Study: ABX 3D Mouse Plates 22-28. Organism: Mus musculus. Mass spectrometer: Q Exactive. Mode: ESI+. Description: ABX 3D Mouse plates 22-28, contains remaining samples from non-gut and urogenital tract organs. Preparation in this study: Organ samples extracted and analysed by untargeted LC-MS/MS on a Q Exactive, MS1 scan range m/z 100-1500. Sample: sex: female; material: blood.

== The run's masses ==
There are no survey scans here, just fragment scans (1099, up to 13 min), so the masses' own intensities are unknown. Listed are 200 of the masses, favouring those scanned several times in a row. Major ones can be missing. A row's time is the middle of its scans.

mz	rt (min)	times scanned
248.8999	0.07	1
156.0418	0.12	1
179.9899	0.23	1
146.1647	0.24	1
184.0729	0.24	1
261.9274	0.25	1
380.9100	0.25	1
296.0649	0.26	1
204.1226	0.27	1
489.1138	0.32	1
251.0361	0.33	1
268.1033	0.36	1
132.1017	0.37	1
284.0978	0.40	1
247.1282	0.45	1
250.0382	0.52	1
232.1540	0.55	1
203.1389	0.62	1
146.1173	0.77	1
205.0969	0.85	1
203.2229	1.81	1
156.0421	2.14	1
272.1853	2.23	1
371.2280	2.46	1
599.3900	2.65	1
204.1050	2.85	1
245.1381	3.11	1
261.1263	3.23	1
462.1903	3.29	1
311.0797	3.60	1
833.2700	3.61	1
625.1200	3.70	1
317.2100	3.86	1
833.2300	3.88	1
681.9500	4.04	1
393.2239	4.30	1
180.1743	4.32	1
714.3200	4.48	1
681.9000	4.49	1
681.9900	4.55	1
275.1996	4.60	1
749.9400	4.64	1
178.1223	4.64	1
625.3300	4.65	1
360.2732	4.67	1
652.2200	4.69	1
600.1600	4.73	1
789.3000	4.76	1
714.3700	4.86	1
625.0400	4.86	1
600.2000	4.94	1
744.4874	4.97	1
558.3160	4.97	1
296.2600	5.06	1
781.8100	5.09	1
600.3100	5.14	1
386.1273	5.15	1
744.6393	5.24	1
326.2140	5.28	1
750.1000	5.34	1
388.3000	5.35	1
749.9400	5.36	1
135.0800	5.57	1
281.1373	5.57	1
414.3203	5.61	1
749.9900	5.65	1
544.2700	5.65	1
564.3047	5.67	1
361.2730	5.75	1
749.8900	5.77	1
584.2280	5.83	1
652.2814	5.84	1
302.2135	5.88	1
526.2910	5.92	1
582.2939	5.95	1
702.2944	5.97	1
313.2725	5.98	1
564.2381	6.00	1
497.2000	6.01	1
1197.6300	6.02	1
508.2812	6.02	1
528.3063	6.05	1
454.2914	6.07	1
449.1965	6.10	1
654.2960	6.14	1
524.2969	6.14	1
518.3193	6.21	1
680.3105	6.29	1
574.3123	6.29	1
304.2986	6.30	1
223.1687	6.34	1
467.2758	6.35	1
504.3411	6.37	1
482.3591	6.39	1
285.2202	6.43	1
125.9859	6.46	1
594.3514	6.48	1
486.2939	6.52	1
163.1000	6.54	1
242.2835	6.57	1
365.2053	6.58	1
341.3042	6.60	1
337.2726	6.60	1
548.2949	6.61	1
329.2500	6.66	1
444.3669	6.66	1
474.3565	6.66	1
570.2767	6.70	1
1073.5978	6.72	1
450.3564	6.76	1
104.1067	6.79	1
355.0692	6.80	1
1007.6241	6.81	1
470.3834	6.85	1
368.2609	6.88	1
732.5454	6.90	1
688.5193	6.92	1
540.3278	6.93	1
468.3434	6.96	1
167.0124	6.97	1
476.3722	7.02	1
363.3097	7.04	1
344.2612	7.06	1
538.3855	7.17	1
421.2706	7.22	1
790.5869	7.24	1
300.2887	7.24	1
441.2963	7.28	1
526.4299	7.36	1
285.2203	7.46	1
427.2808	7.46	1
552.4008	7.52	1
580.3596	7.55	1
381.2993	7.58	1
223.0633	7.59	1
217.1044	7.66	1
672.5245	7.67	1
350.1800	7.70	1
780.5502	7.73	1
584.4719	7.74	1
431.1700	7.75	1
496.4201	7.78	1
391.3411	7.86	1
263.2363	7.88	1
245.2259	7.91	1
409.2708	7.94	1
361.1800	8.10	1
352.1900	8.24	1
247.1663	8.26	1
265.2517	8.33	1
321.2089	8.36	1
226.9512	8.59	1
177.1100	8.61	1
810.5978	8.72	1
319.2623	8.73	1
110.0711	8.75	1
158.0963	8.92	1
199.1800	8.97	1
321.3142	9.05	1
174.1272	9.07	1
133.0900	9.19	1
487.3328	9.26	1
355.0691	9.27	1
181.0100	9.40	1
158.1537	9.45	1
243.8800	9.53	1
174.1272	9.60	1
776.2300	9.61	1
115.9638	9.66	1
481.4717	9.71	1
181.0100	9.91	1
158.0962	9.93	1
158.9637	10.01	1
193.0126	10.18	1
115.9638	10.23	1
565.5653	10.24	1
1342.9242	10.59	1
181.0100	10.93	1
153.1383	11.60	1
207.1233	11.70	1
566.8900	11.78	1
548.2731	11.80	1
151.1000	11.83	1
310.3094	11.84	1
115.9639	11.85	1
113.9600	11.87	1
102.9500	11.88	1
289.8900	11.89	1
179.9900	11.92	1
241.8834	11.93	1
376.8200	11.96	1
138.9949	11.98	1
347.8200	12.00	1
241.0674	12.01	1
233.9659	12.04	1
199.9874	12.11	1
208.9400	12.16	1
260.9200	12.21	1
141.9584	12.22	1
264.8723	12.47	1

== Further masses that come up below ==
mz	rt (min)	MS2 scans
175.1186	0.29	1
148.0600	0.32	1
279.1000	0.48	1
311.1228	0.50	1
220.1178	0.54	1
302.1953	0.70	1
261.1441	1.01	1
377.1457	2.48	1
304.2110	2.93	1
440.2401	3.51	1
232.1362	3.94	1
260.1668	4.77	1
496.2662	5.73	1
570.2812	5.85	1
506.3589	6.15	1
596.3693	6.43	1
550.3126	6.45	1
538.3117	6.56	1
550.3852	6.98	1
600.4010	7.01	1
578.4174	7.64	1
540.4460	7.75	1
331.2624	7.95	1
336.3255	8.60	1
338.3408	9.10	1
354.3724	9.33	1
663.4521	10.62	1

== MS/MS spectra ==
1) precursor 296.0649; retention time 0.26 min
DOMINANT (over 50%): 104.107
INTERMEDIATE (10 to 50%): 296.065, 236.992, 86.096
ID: [M+K]+ of C8H20NO6P, probably Glycero-3-phosphocholine, C[N+](C)(C)CCOP(=O)([O-])OCC(O)CO. Confidence 0.87.
Structure candidates for C8H20NO6P [M+K]+, most likely first:
- Glycero-3-phosphocholine, C[N+](C)(C)CCOP(=O)([O-])OCC(O)CO, p=87%
- none of these, p=13%
Fragment ions:
- 86.096 = C5H12N+
- 104.107 = C5H14NO+ choline
- 236.992 = C5H11KO6P+ (loss of C3H9N)
- 296.065 = precursor

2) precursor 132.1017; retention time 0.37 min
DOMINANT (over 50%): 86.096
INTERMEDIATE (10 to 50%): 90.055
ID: Tentatively Leucine, CC(C)CC(N)C(=O)O or a related isomer (C6H13NO2, [M+H]+). Confidence 0.55.
Fragment ions:
- 86.096 = C5H12N+ (loss of CH2O2)
- 90.055 = C3H8NO2+ (loss of C3H6)

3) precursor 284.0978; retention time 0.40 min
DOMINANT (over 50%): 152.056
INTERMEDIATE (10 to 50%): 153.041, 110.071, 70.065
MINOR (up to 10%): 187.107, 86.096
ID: Tentatively Guanosine, Nc1nc2c(ncn2C2OC(CO)C(O)C2O)c(=O)[nH]1 (C10H13N5O5, [M+H]+). Confidence 0.67. Likely class: Purine nucleosides.
Structure candidates for C10H13N5O5 [M+H]+, most likely first:
- Guanosine, Nc1nc2c(ncn2C2OC(CO)C(O)C2O)c(=O)[nH]1, p=67%
- none of these, p=33%
Fragment ions:
- 70.065 = C4H8N+
- 110.071 = C5H8N3+ (loss of C5H6N2O5)
- 152.056 = C5H6N5O+ (loss of C5H8O4)
- 153.041 = C5H5N4O2+ (loss of C5H9NO3)

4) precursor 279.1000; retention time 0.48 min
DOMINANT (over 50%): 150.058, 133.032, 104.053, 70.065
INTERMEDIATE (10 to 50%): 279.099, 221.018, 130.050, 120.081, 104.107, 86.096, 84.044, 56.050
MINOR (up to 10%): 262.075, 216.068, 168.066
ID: gamma-Glutamylmethionine, CSCCC(NC(=O)CCC(N)C(=O)O)C(=O)O; C10H18N2O5S, [M+H]+. No standard was run. Confidence 0.93.
Structure candidates for C10H18N2O5S [M+H]+, most likely first:
- gamma-Glutamylmethionine, CSCCC(NC(=O)CCC(N)C(=O)O)C(=O)O, p=93%
- none of these, p=7%
Fragment ions:
- 56.050 = C3H6N+
- 70.065 = C4H8N+
- 84.044 = C4H6NO+ (loss of C6H13NO4S)
- 86.096 = C5H12N+ (loss of C5H7NO5S)
- 104.053 = C4H10NS+ (loss of C6H9NO5)
- 104.107 = C5H14NO+ (loss of C5H5NO4S)
- 120.081 = C8H10N+
- 130.050 = C5H8NO3+ (loss of C5H11NO2S)
- 133.032 = C5H9O2S+ (loss of C5H10N2O3)
- 150.058 = C5H12NO2S+ (loss of C5H7NO3)
- 168.066 = C8H10NO3+
- 216.068 = C9H14NO3S+ (loss of CH5NO2)
- 262.075 = C10H16NO5S+ (loss of NH3)
- 279.099 = precursor

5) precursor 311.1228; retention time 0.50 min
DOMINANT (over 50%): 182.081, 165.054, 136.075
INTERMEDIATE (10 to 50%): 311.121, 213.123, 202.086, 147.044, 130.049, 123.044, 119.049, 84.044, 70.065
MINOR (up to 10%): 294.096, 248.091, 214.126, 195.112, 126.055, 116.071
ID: [M+H]+, C14H18N2O6, NC(CCC(=O)NC(Cc1ccc(O)cc1)C(=O)O)C(=O)O, Glutamyltyrosine [level 2] Stereochemistry is not determined.
Fragment ions:
- 84.044 = C4H6NO+
- 119.049 = C8H7O+ (loss of C6H12N2O5)
- 123.044 = C7H7O2+ (loss of C7H12N2O4)
- 130.049 = C5H8NO3+ (loss of C9H11NO3)
- 136.075 = C8H10NO+ tyrosine immonium
- 147.044 = C9H7O2+ (loss of C5H12N2O4)
- 165.054 = C9H9O3+ (loss of C5H10N2O3)
- 182.081 = C9H12NO3+ (loss of C5H7NO3)
- 202.086 = C12H12NO2+ (loss of C2H7NO4)
- 248.091 = C13H14NO4+ (loss of CH5NO2)
- 294.096 = C14H16NO6+ (loss of NH3)
- 311.121 = precursor

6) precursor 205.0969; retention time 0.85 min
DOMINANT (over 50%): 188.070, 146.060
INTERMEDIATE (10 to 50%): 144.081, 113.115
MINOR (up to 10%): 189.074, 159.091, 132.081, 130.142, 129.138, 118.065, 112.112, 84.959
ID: C11H12N2O2, seen as [M+H]+. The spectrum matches Tryptophan, NC(Cc1c[nH]c2ccccc12)C(=O)O (MSI level 2). The spectrum does not separate it from O=C(O)CNCc1c[nH]c2ccccc12.
Fragment ions:
- 118.065 = C8H8N+ (loss of C3H5NO2)
- 132.081 = C9H10N+ (loss of C2H3NO2)
- 144.081 = C10H10N+ (loss of CH3NO2)
- 146.060 = C9H8NO+ (loss of C2H5NO)
- 159.091 = C10H11N2+ (loss of CH2O2)
- 188.070 = C11H10NO2+ (loss of NH3)

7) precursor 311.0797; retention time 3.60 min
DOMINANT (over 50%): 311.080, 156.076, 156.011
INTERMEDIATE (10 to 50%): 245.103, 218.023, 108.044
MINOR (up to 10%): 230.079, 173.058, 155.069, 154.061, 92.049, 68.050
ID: Level 2: Sulfadimethoxine | C12H14N4O4S | [M+H]+ | COc1cc(NS(=O)(=O)c2ccc(N)cc2)nc(OC)n1 The spectrum does not separate it from Sulfadoxine (COc1ncnc(NS(=O)(=O)c2ccc(N)cc2)c1OC).
Fragment ions:
- 92.049 = C6H6N+
- 108.044 = C6H6NO+
- 154.061 = C6H8N3O2+ (loss of C6H7NO2S)
- 156.011 = C6H6NO2S+ (loss of C6H9N3O2)
- 156.076 = C6H10N3O2+ (loss of C6H5NO2S)
- 218.023 = C6H8N3O4S+ (loss of C6H7N)
- 245.103 = C12H13N4O2+ (loss of H2O2S)
- 311.080 = precursor

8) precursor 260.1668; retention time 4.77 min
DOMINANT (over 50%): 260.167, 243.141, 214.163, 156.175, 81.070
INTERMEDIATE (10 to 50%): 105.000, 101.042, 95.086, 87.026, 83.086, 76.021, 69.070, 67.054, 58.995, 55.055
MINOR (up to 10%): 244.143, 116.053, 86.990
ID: Tentatively 2-nonyl-1,3-thiazolidine-4-carboxylic acid, CCCCCCCCCC1NC(C(=O)O)CS1 (C13H25NO2S, [M+H]+). Confidence 0.58.
Structure candidates for C13H25NO2S [M+H]+, most likely first:
- 2-nonyl-1,3-thiazolidine-4-carboxylic acid, CCCCCCCCCC1NC(C(=O)O)CS1, p=58%
- none of these, p=42%
Fragment ions:
- 55.055 = C4H7+
- 58.995 = C2H3S+
- 67.054 = C5H7+ (loss of C8H19NO2S)
- 69.070 = C5H9+ (loss of C8H17NO2S)
- 76.021 = C2H6NS+ (loss of C11H20O2)
- 81.070 = C6H9+ (loss of C7H17NO2S)
- 83.086 = C6H11+ (loss of C7H15NO2S)
- 86.990 = C3H3OS+ (loss of C10H23NO)
- 87.026 = C4H7S+ (loss of C9H19NO2)
- 95.086 = C7H11+ (loss of C6H15NO2S)
- 101.042 = C5H9S+ (loss of C8H17NO2)
- 105.000 = C3H5O2S+ (loss of C10H21N)
- 116.053 = C5H10NS+ (loss of C8H16O2)
- 156.175 = C10H22N+ (loss of C3H4O2S)
- 214.163 = C12H24NS+ (loss of CH2O2)
- 243.141 = C13H23O2S+ (loss of NH3)
- 260.167 = precursor

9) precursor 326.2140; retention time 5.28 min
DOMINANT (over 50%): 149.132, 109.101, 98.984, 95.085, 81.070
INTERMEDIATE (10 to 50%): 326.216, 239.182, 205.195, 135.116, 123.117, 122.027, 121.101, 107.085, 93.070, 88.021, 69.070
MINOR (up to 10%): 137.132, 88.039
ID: Tentatively S-farnesylcysteine, CC(C)=CCCC(C)=CCCC(C)=CCSCC(N)C(=O)O (C18H31NO2S, [M+H]+). Confidence 0.70.
Structure candidates for C18H31NO2S [M+H]+, most likely first:
- S-farnesylcysteine, CC(C)=CCCC(C)=CCCC(C)=CCSCC(N)C(=O)O, p=70%
- CC(C)=CCCC(C)=CCCC(C)=CCNC(CS)C(=O)O, p=8%
- none of these, p=22%
Fragment ions:
- 69.070 = C5H9+
- 81.070 = C6H9+
- 88.021 = C3H6NS+
- 88.039 = C3H6NO2+
- 93.070 = C7H9+
- 95.085 = C7H11+
- 107.085 = C8H11+
- 109.101 = C8H13+
- 121.101 = C9H13+
- 122.027 = C3H8NO2S+
- 123.117 = C9H15+
- 135.116 = C10H15+ (loss of C8H17NO2S)
- 137.132 = C10H17+ (loss of C8H15NO2S)
- 149.132 = C11H17+ (loss of C7H15NO2S)
- 205.195 = C15H25+ (loss of C3H7NO2S)
- 239.182 = C15H27S+ (loss of C3H5NO2)
- 326.216 = precursor

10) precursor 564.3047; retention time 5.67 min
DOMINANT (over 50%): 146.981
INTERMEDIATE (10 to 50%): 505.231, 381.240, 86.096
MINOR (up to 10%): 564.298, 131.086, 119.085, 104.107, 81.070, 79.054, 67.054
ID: Likely the lipid LPC 20:5 (C28H48NO7P, [M+Na]+). Confidence 0.81.
Fragment ions:
- 67.054 = C5H7+
- 79.054 = C6H7+
- 81.070 = C6H9+
- 86.096 = C5H12N+
- 104.107 = C5H14NO+
- 119.085 = C9H11+
- 131.086 = C10H11+
- 146.981 = C2H5NaO4P+
- 505.231 = C25H39NaO7P+ (loss of C3H9N)

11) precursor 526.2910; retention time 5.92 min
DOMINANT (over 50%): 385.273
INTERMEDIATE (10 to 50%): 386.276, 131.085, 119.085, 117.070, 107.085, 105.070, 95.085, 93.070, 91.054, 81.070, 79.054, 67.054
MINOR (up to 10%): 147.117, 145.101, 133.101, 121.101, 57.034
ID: Fragments are those of a lysophosphatidylethanolamine. Mass fits LPE 22:6, C27H44NO7P, as [M+H]+. The chain is known only by its carbons and double bonds.
Fragment ions:
- 57.034 = C3H5O+
- 67.054 = C5H7+
- 79.054 = C6H7+
- 81.070 = C6H9+
- 91.054 = C7H7+
- 93.070 = C7H9+
- 95.085 = C7H11+
- 105.070 = C8H9+
- 107.085 = C8H11+
- 117.070 = C9H9+
- 119.085 = C9H11+
- 121.101 = C9H13+
- 131.085 = C10H11+
- 133.101 = C10H13+
- 145.101 = C11H13+
- 147.117 = C11H15+
- 385.273 = C25H37O3+ (loss of C2H8NO4P)

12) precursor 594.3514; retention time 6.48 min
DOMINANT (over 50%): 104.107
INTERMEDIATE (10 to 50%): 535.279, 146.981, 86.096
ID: Tentatively the lipid LPC 22:4 (C30H54NO7P, [M+Na]+). Confidence 0.62.
Fragment ions:
- 86.096 = C5H12N+
- 104.107 = C5H14NO+
- 146.981 = C2H5NaO4P+
- 535.279 = C27H45NaO7P+ (loss of C3H9N)

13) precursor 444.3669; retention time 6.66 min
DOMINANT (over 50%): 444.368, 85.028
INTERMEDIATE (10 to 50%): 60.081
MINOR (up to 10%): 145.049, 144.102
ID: Level 3: CAR 18:0;O | C25H49NO5 | [M+H]+.
Fragment ions:
- 60.081 = C3H10N+
- 85.028 = C4H5O2+
- 144.102 = C7H14NO2+
- 145.049 = C6H9O4+
- 444.368 = precursor

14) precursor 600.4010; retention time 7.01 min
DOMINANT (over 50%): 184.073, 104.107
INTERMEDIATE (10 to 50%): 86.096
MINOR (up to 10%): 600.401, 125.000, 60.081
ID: Level 3: LPC 24:4 | C32H58NO7P | [M+H]+. Double-bond position and branching are not determined.
Fragment ions:
- 60.081 = C3H10N+
- 86.096 = C5H12N+
- 104.107 = C5H14NO+
- 125.000 = C2H6O4P+
- 184.073 = C5H15NO4P+
- 600.401 = precursor

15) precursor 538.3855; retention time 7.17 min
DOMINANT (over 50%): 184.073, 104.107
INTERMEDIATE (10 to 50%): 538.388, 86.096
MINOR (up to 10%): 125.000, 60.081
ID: Lipid: LPC 19:0 (C27H56NO7P, [M+H]+).
Fragment ions:
- 60.081 = C3H10N+
- 86.096 = C5H12N+
- 104.107 = C5H14NO+
- 125.000 = C2H6O4P+
- 184.073 = C5H15NO4P+
- 538.388 = precursor

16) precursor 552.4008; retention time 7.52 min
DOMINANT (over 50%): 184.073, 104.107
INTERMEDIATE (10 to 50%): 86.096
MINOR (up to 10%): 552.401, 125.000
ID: Fragments are those of a lysophosphatidylcholine. Mass fits LPC 20:0, C28H58NO7P, as [M+H]+. Branching and the place of the chain on the backbone are not determined.
Fragment ions:
- 86.096 = C5H12N+
- 104.107 = C5H14NO+
- 125.000 = C2H6O4P+
- 184.073 = C5H15NO4P+
- 552.401 = precursor

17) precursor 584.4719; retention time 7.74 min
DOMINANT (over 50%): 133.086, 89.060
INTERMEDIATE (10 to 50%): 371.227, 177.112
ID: Tentatively CCCCCCCCCCCCCCOCCOCCOCCOCCOCCOCCOCCOCCO or a related isomer (C30H62O9, [M+NH4]+). Confidence 0.60. Likely class: Organooxygen compounds.
Fragment ions:
- 89.060 = C4H9O2+
- 133.086 = C6H13O3+
- 177.112 = C8H17O4+
- 371.227 = C16H35O9+

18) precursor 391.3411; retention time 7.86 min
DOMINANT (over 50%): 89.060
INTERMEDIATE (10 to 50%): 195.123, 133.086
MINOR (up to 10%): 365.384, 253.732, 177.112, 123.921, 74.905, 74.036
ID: Likely 2-[2-[2-(2-tetradecoxyethoxy)ethoxy]ethoxy]ethanol, CCCCCCCCCCCCCCOCCOCCOCCOCCO or a close isomer (C22H46O5, [M+H]+). Confidence 0.72.
Fragment ions:
- 195.123 = C8H19O5+ (loss of C14H28)

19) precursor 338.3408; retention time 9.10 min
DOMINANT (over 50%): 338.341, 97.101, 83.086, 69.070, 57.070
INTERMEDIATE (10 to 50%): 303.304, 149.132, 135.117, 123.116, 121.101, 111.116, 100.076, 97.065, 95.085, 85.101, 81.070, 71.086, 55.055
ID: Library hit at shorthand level: FA 22:1 amide | C22H43NO | [M+H]+. The chain is known only by its carbons and double bonds.
Fragment ions:
- 55.055 = C4H7+
- 57.070 = C4H9+
- 69.070 = C5H9+
- 71.086 = C5H11+
- 81.070 = C6H9+
- 83.086 = C6H11+
- 85.101 = C6H13+
- 95.085 = C7H11+
- 97.065 = C6H9O+
- 97.101 = C7H13+
- 100.076 = C5H10NO+
- 111.116 = C8H15+
- 121.101 = C9H13+
- 123.116 = C9H15+
- 135.117 = C10H15+
- 149.132 = C11H17+
- 338.341 = precursor

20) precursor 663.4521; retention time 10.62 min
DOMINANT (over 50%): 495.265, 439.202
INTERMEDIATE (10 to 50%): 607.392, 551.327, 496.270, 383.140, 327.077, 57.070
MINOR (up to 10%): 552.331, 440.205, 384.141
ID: Tris(2,4-di-tert-butylphenyl)phosphate, C42H63O4P, [M+H]+, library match (level 2). SMILES CC(C)(C)c1ccc(OP(=O)(Oc2ccc(C(C)(C)C)cc2C(C)(C)C)Oc2ccc(C(C)(C)C)cc2C(C)(C)C)c(C(C)(C)C)c1.
Fragment ions:
- 327.077 = C18H16O4P+
- 383.140 = C22H24O4P+
- 439.202 = C26H32O4P+
- 495.265 = C30H40O4P+ (loss of C12H24)
- 551.327 = C34H48O4P+ (loss of C8H16)
- 607.392 = C38H56O4P+ (loss of C4H8)

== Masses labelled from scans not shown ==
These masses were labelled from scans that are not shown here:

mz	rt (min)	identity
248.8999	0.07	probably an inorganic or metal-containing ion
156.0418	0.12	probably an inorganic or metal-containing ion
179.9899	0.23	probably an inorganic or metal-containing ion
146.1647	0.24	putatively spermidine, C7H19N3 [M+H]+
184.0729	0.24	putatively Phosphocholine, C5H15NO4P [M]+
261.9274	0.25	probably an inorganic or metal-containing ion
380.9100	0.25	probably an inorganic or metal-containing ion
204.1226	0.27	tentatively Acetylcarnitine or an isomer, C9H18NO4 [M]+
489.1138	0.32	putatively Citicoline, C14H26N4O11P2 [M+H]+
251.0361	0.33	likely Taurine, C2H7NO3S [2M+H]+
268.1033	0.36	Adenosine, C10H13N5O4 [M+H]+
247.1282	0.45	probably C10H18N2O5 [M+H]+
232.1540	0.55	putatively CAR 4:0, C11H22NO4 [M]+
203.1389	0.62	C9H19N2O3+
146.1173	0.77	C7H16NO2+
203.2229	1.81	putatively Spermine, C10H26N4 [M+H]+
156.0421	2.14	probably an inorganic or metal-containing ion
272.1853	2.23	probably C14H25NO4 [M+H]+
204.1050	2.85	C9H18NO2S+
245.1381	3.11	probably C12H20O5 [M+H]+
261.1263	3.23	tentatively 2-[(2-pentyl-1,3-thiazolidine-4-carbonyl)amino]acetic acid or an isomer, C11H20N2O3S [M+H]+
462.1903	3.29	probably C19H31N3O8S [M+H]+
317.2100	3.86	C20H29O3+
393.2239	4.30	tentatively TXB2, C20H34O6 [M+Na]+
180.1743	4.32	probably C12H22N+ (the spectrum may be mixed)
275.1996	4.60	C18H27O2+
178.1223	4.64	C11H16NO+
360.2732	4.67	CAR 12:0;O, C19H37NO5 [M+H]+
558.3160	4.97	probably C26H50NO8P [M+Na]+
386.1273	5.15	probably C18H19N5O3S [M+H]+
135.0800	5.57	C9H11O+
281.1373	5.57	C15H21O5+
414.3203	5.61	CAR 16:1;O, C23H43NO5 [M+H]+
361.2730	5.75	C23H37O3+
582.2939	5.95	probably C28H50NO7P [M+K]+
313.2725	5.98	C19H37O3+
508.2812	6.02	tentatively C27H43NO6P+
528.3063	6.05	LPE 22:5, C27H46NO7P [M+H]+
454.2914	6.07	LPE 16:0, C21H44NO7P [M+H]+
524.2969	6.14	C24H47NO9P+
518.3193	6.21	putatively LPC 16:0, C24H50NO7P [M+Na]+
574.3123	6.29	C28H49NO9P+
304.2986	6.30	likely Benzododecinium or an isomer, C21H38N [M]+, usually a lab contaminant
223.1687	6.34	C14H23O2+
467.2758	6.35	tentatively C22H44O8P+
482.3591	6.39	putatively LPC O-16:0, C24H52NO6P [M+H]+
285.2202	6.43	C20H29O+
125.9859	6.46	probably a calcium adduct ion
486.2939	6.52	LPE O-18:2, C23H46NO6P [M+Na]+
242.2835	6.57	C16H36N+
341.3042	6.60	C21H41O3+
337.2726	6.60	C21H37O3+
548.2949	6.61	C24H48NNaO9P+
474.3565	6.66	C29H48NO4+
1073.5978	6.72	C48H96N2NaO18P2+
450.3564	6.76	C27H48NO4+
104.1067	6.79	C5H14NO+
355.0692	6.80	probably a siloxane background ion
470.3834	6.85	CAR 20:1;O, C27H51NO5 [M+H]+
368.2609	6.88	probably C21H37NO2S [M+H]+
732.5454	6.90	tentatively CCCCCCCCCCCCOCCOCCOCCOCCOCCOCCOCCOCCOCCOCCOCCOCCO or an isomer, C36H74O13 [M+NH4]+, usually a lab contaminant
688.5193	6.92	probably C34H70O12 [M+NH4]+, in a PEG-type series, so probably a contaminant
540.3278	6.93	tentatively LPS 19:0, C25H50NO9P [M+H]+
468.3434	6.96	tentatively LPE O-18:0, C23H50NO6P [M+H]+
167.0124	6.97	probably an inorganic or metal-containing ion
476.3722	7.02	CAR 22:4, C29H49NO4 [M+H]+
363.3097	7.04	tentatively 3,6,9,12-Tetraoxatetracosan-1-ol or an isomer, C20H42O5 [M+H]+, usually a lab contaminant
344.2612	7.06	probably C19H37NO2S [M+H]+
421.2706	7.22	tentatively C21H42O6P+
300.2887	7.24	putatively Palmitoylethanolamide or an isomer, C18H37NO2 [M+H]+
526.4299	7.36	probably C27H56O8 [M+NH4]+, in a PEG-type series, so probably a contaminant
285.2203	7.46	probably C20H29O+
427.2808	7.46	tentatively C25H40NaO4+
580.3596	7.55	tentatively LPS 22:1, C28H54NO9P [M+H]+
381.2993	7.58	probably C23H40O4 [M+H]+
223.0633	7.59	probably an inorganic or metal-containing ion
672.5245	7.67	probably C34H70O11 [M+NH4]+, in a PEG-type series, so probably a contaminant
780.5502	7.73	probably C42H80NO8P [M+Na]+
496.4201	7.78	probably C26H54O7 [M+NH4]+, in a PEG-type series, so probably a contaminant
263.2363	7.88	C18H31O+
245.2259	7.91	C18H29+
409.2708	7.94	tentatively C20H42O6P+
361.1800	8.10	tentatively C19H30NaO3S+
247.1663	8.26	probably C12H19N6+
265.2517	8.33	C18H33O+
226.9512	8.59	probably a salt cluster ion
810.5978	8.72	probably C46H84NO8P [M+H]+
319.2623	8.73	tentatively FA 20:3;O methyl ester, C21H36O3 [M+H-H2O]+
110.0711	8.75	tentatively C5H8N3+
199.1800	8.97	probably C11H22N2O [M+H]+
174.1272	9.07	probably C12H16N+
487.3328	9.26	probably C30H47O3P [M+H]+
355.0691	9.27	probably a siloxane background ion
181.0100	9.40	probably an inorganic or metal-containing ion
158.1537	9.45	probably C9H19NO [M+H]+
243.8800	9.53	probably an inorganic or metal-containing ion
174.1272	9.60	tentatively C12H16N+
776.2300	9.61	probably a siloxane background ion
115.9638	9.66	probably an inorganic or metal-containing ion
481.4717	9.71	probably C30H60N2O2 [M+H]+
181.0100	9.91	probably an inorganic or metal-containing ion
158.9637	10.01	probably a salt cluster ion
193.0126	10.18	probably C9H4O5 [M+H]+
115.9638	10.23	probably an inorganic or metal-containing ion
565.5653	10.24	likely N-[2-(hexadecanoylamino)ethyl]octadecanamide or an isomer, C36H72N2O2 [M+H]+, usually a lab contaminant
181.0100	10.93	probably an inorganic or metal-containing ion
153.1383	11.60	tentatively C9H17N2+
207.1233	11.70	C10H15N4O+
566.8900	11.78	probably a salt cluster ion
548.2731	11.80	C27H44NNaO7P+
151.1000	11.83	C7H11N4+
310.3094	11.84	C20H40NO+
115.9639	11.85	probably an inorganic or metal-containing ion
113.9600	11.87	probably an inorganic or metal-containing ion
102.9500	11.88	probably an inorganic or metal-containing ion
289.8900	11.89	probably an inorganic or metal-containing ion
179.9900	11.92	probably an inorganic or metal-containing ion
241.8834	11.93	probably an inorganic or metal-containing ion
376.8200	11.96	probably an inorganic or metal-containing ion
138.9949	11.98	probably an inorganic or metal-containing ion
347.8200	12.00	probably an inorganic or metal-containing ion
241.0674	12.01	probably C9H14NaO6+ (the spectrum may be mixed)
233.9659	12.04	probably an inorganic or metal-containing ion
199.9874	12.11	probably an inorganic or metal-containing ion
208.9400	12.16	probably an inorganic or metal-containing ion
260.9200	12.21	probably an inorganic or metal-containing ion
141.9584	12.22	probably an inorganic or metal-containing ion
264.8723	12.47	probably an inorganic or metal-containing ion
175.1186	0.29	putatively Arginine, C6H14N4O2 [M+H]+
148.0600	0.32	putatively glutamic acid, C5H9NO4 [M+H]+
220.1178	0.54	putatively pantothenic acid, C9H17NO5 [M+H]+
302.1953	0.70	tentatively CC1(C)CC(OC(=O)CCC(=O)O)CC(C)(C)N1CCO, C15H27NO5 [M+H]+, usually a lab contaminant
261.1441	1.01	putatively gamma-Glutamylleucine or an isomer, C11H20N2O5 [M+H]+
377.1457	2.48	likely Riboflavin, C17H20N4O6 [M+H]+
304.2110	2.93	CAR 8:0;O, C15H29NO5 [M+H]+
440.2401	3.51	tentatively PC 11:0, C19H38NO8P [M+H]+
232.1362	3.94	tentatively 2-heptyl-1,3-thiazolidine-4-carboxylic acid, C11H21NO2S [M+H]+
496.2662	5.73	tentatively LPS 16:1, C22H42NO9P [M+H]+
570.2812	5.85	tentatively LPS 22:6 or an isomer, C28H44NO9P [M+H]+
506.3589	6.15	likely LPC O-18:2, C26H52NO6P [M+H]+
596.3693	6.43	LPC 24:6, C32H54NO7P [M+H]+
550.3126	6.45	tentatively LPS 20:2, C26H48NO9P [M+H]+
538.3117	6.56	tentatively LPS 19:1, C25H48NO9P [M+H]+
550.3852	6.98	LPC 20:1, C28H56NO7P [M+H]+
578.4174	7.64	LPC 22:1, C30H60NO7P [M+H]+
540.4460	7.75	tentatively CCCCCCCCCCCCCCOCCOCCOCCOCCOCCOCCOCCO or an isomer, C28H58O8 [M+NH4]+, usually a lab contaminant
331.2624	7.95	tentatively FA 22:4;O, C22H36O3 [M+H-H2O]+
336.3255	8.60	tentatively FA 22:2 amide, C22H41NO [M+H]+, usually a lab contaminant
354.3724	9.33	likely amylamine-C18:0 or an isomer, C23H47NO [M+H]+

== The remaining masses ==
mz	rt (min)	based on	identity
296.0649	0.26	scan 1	likely Glycero-3-phosphocholine, C8H20NO6P [M+K]+
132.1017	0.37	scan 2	tentatively Leucine or an isomer, C6H13NO2 [M+H]+
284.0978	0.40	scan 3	tentatively Guanosine, C10H13N5O5 [M+H]+
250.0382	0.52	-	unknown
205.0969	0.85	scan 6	putatively Tryptophan or an isomer, C11H12N2O2 [M+H]+
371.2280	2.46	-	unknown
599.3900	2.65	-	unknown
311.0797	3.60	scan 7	putatively Sulfadimethoxine or an isomer, C12H14N4O4S [M+H]+, often an added standard
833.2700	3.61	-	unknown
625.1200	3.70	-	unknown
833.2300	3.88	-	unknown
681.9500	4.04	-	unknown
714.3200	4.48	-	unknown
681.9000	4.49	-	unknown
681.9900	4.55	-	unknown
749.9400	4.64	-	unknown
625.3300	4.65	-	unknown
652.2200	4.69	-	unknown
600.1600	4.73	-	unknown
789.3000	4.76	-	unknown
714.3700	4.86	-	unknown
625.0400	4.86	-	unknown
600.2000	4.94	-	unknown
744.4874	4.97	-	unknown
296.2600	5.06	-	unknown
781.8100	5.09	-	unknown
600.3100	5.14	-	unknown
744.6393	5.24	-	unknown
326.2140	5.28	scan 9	tentatively S-farnesylcysteine, C18H31NO2S [M+H]+
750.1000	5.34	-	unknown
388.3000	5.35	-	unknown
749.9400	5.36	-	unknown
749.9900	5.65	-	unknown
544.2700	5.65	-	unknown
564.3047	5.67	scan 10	likely LPC 20:5, C28H48NO7P [M+Na]+
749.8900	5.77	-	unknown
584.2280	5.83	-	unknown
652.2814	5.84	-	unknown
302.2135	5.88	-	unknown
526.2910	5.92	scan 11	LPE 22:6, C27H44NO7P [M+H]+
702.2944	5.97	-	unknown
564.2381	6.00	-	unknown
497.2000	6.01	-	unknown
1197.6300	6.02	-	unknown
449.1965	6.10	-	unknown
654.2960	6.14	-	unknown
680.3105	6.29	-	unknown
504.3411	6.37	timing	probably [M+Na]+ of the molecule that gives 482.3591 (putatively LPC O-16:0)
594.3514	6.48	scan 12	tentatively LPC 22:4, C30H54NO7P [M+Na]+
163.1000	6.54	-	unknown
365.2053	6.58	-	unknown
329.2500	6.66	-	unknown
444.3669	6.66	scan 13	CAR 18:0;O, C25H49NO5 [M+H]+
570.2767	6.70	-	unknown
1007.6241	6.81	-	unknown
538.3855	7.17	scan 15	LPC 19:0, C27H56NO7P [M+H]+
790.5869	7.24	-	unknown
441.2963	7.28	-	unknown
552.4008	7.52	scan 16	LPC 20:0, C28H58NO7P [M+H]+
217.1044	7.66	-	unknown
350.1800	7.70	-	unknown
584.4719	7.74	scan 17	tentatively CCCCCCCCCCCCCCOCCOCCOCCOCCOCCOCCOCCOCCO or an isomer, C30H62O9 [M+NH4]+, usually a lab contaminant
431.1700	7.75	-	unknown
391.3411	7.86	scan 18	likely 2-[2-[2-(2-tetradecoxyethoxy)ethoxy]ethoxy]ethanol or an isomer, C22H46O5 [M+H]+, usually a lab contaminant
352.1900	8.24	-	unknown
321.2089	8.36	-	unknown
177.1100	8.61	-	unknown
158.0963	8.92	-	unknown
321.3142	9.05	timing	probably [M+H-NH3]+ of the molecule that gives 338.3408 (putatively FA 22:1 amide), usually a lab contaminant
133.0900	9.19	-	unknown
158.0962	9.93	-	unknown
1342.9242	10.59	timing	probably [2M+NH4]+ of the molecule that gives 663.4521 (putatively Tris(2,4-di-tert-butylphenyl)phosphate), usually a lab contaminant
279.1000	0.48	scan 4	gamma-Glutamylmethionine, C10H18N2O5S [M+H]+
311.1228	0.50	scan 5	putatively Glutamyltyrosine, C14H18N2O6 [M+H]+
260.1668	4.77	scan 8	tentatively 2-nonyl-1,3-thiazolidine-4-carboxylic acid, C13H25NO2S [M+H]+
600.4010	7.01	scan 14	LPC 24:4, C32H58NO7P [M+H]+
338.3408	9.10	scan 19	putatively FA 22:1 amide, C22H43NO [M+H]+, usually a lab contaminant
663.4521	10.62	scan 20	putatively Tris(2,4-di-tert-butylphenyl)phosphate, C42H63O4P [M+H]+, usually a lab contaminant

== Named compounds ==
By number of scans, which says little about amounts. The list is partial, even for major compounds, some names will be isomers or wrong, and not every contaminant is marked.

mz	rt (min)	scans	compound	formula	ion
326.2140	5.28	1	tentatively S-farnesylcysteine	C18H31NO2S	[M+H]+
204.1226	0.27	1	tentatively Acetylcarnitine or an isomer	C9H18NO4	[M]+
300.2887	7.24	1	putatively Palmitoylethanolamide or an isomer	C18H37NO2	[M+H]+
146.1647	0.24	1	putatively spermidine	C7H19N3	[M+H]+
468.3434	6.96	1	tentatively LPE O-18:0	C23H50NO6P	[M+H]+
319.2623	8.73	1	tentatively FA 20:3;O methyl ester	C21H36O3	[M+H-H2O]+
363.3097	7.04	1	tentatively 3,6,9,12-Tetraoxatetracosan-1-ol or an isomer, usually a lab contaminant	C20H42O5	[M+H]+
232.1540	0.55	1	putatively CAR 4:0	C11H22NO4	[M]+
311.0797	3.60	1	putatively Sulfadimethoxine or an isomer, often an added standard	C12H14N4O4S	[M+H]+
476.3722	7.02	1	CAR 22:4	C29H49NO4	[M+H]+
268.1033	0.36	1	Adenosine	C10H13N5O4	[M+H]+
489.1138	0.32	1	putatively Citicoline	C14H26N4O11P2	[M+H]+
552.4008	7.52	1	LPC 20:0	C28H58NO7P	[M+H]+
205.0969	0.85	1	putatively Tryptophan or an isomer	C11H12N2O2	[M+H]+
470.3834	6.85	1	CAR 20:1;O	C27H51NO5	[M+H]+
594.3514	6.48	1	tentatively LPC 22:4	C30H54NO7P	[M+Na]+
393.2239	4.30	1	tentatively TXB2	C20H34O6	[M+Na]+
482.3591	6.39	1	putatively LPC O-16:0	C24H52NO6P	[M+H]+
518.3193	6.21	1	putatively LPC 16:0	C24H50NO7P	[M+Na]+
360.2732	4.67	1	CAR 12:0;O	C19H37NO5	[M+H]+
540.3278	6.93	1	tentatively LPS 19:0	C25H50NO9P	[M+H]+
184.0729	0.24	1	putatively Phosphocholine	C5H15NO4P	[M]+
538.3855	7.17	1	LPC 19:0	C27H56NO7P	[M+H]+
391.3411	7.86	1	likely 2-[2-[2-(2-tetradecoxyethoxy)ethoxy]ethoxy]ethanol or an isomer, usually a lab contaminant	C22H46O5	[M+H]+
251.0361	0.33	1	likely Taurine	C2H7NO3S	[2M+H]+
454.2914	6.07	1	LPE 16:0	C21H44NO7P	[M+H]+
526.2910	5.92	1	LPE 22:6	C27H44NO7P	[M+H]+
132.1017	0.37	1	tentatively Leucine or an isomer	C6H13NO2	[M+H]+
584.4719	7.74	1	tentatively CCCCCCCCCCCCCCOCCOCCOCCOCCOCCOCCOCCOCCO or an isomer, usually a lab contaminant	C30H62O9	[M+NH4]+
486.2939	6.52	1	LPE O-18:2	C23H46NO6P	[M+Na]+
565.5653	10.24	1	likely N-[2-(hexadecanoylamino)ethyl]octadecanamide or an isomer, usually a lab contaminant	C36H72N2O2	[M+H]+
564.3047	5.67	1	likely LPC 20:5	C28H48NO7P	[M+Na]+
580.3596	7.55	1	tentatively LPS 22:1	C28H54NO9P	[M+H]+
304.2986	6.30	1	likely Benzododecinium or an isomer, usually a lab contaminant	C21H38N	[M]+
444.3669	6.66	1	CAR 18:0;O	C25H49NO5	[M+H]+
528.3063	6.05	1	LPE 22:5	C27H46NO7P	[M+H]+
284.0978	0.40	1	tentatively Guanosine	C10H13N5O5	[M+H]+
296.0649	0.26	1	likely Glycero-3-phosphocholine	C8H20NO6P	[M+K]+
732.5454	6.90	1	tentatively CCCCCCCCCCCCOCCOCCOCCOCCOCCOCCOCCOCCOCCOCCOCCOCCO or an isomer, usually a lab contaminant	C36H74O13	[M+NH4]+
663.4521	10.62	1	putatively Tris(2,4-di-tert-butylphenyl)phosphate, usually a lab contaminant	C42H63O4P	[M+H]+
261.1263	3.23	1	tentatively 2-[(2-pentyl-1,3-thiazolidine-4-carbonyl)amino]acetic acid or an isomer	C11H20N2O3S	[M+H]+
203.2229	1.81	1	putatively Spermine	C10H26N4	[M+H]+
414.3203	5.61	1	CAR 16:1;O	C23H43NO5	[M+H]+
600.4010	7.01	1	LPC 24:4	C32H58NO7P	[M+H]+
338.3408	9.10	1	putatively FA 22:1 amide, usually a lab contaminant	C22H43NO	[M+H]+
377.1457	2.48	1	likely Riboflavin	C17H20N4O6	[M+H]+
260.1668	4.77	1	tentatively 2-nonyl-1,3-thiazolidine-4-carboxylic acid	C13H25NO2S	[M+H]+
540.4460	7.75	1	tentatively CCCCCCCCCCCCCCOCCOCCOCCOCCOCCOCCOCCO or an isomer, usually a lab contaminant	C28H58O8	[M+NH4]+
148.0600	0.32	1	putatively glutamic acid	C5H9NO4	[M+H]+
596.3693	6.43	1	LPC 24:6	C32H54NO7P	[M+H]+
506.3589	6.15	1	likely LPC O-18:2	C26H52NO6P	[M+H]+
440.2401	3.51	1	tentatively PC 11:0	C19H38NO8P	[M+H]+
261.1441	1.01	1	putatively gamma-Glutamylleucine or an isomer	C11H20N2O5	[M+H]+
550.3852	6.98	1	LPC 20:1	C28H56NO7P	[M+H]+
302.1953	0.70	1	tentatively CC1(C)CC(OC(=O)CCC(=O)O)CC(C)(C)N1CCO, usually a lab contaminant	C15H27NO5	[M+H]+
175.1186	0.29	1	putatively Arginine	C6H14N4O2	[M+H]+
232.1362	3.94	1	tentatively 2-heptyl-1,3-thiazolidine-4-carboxylic acid	C11H21NO2S	[M+H]+
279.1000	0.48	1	gamma-Glutamylmethionine	C10H18N2O5S	[M+H]+
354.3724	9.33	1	likely amylamine-C18:0 or an isomer	C23H47NO	[M+H]+
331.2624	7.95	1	tentatively FA 22:4;O	C22H36O3	[M+H-H2O]+
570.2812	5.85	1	tentatively LPS 22:6 or an isomer	C28H44NO9P	[M+H]+
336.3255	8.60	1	tentatively FA 22:2 amide, usually a lab contaminant	C22H41NO	[M+H]+
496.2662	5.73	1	tentatively LPS 16:1	C22H42NO9P	[M+H]+
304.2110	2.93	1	CAR 8:0;O	C15H29NO5	[M+H]+
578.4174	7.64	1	LPC 22:1	C30H60NO7P	[M+H]+
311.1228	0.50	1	putatively Glutamyltyrosine	C14H18N2O6	[M+H]+
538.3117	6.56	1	tentatively LPS 19:1	C25H48NO9P	[M+H]+
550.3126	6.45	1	tentatively LPS 20:2	C26H48NO9P	[M+H]+
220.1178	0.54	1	putatively pantothenic acid	C9H17NO5	[M+H]+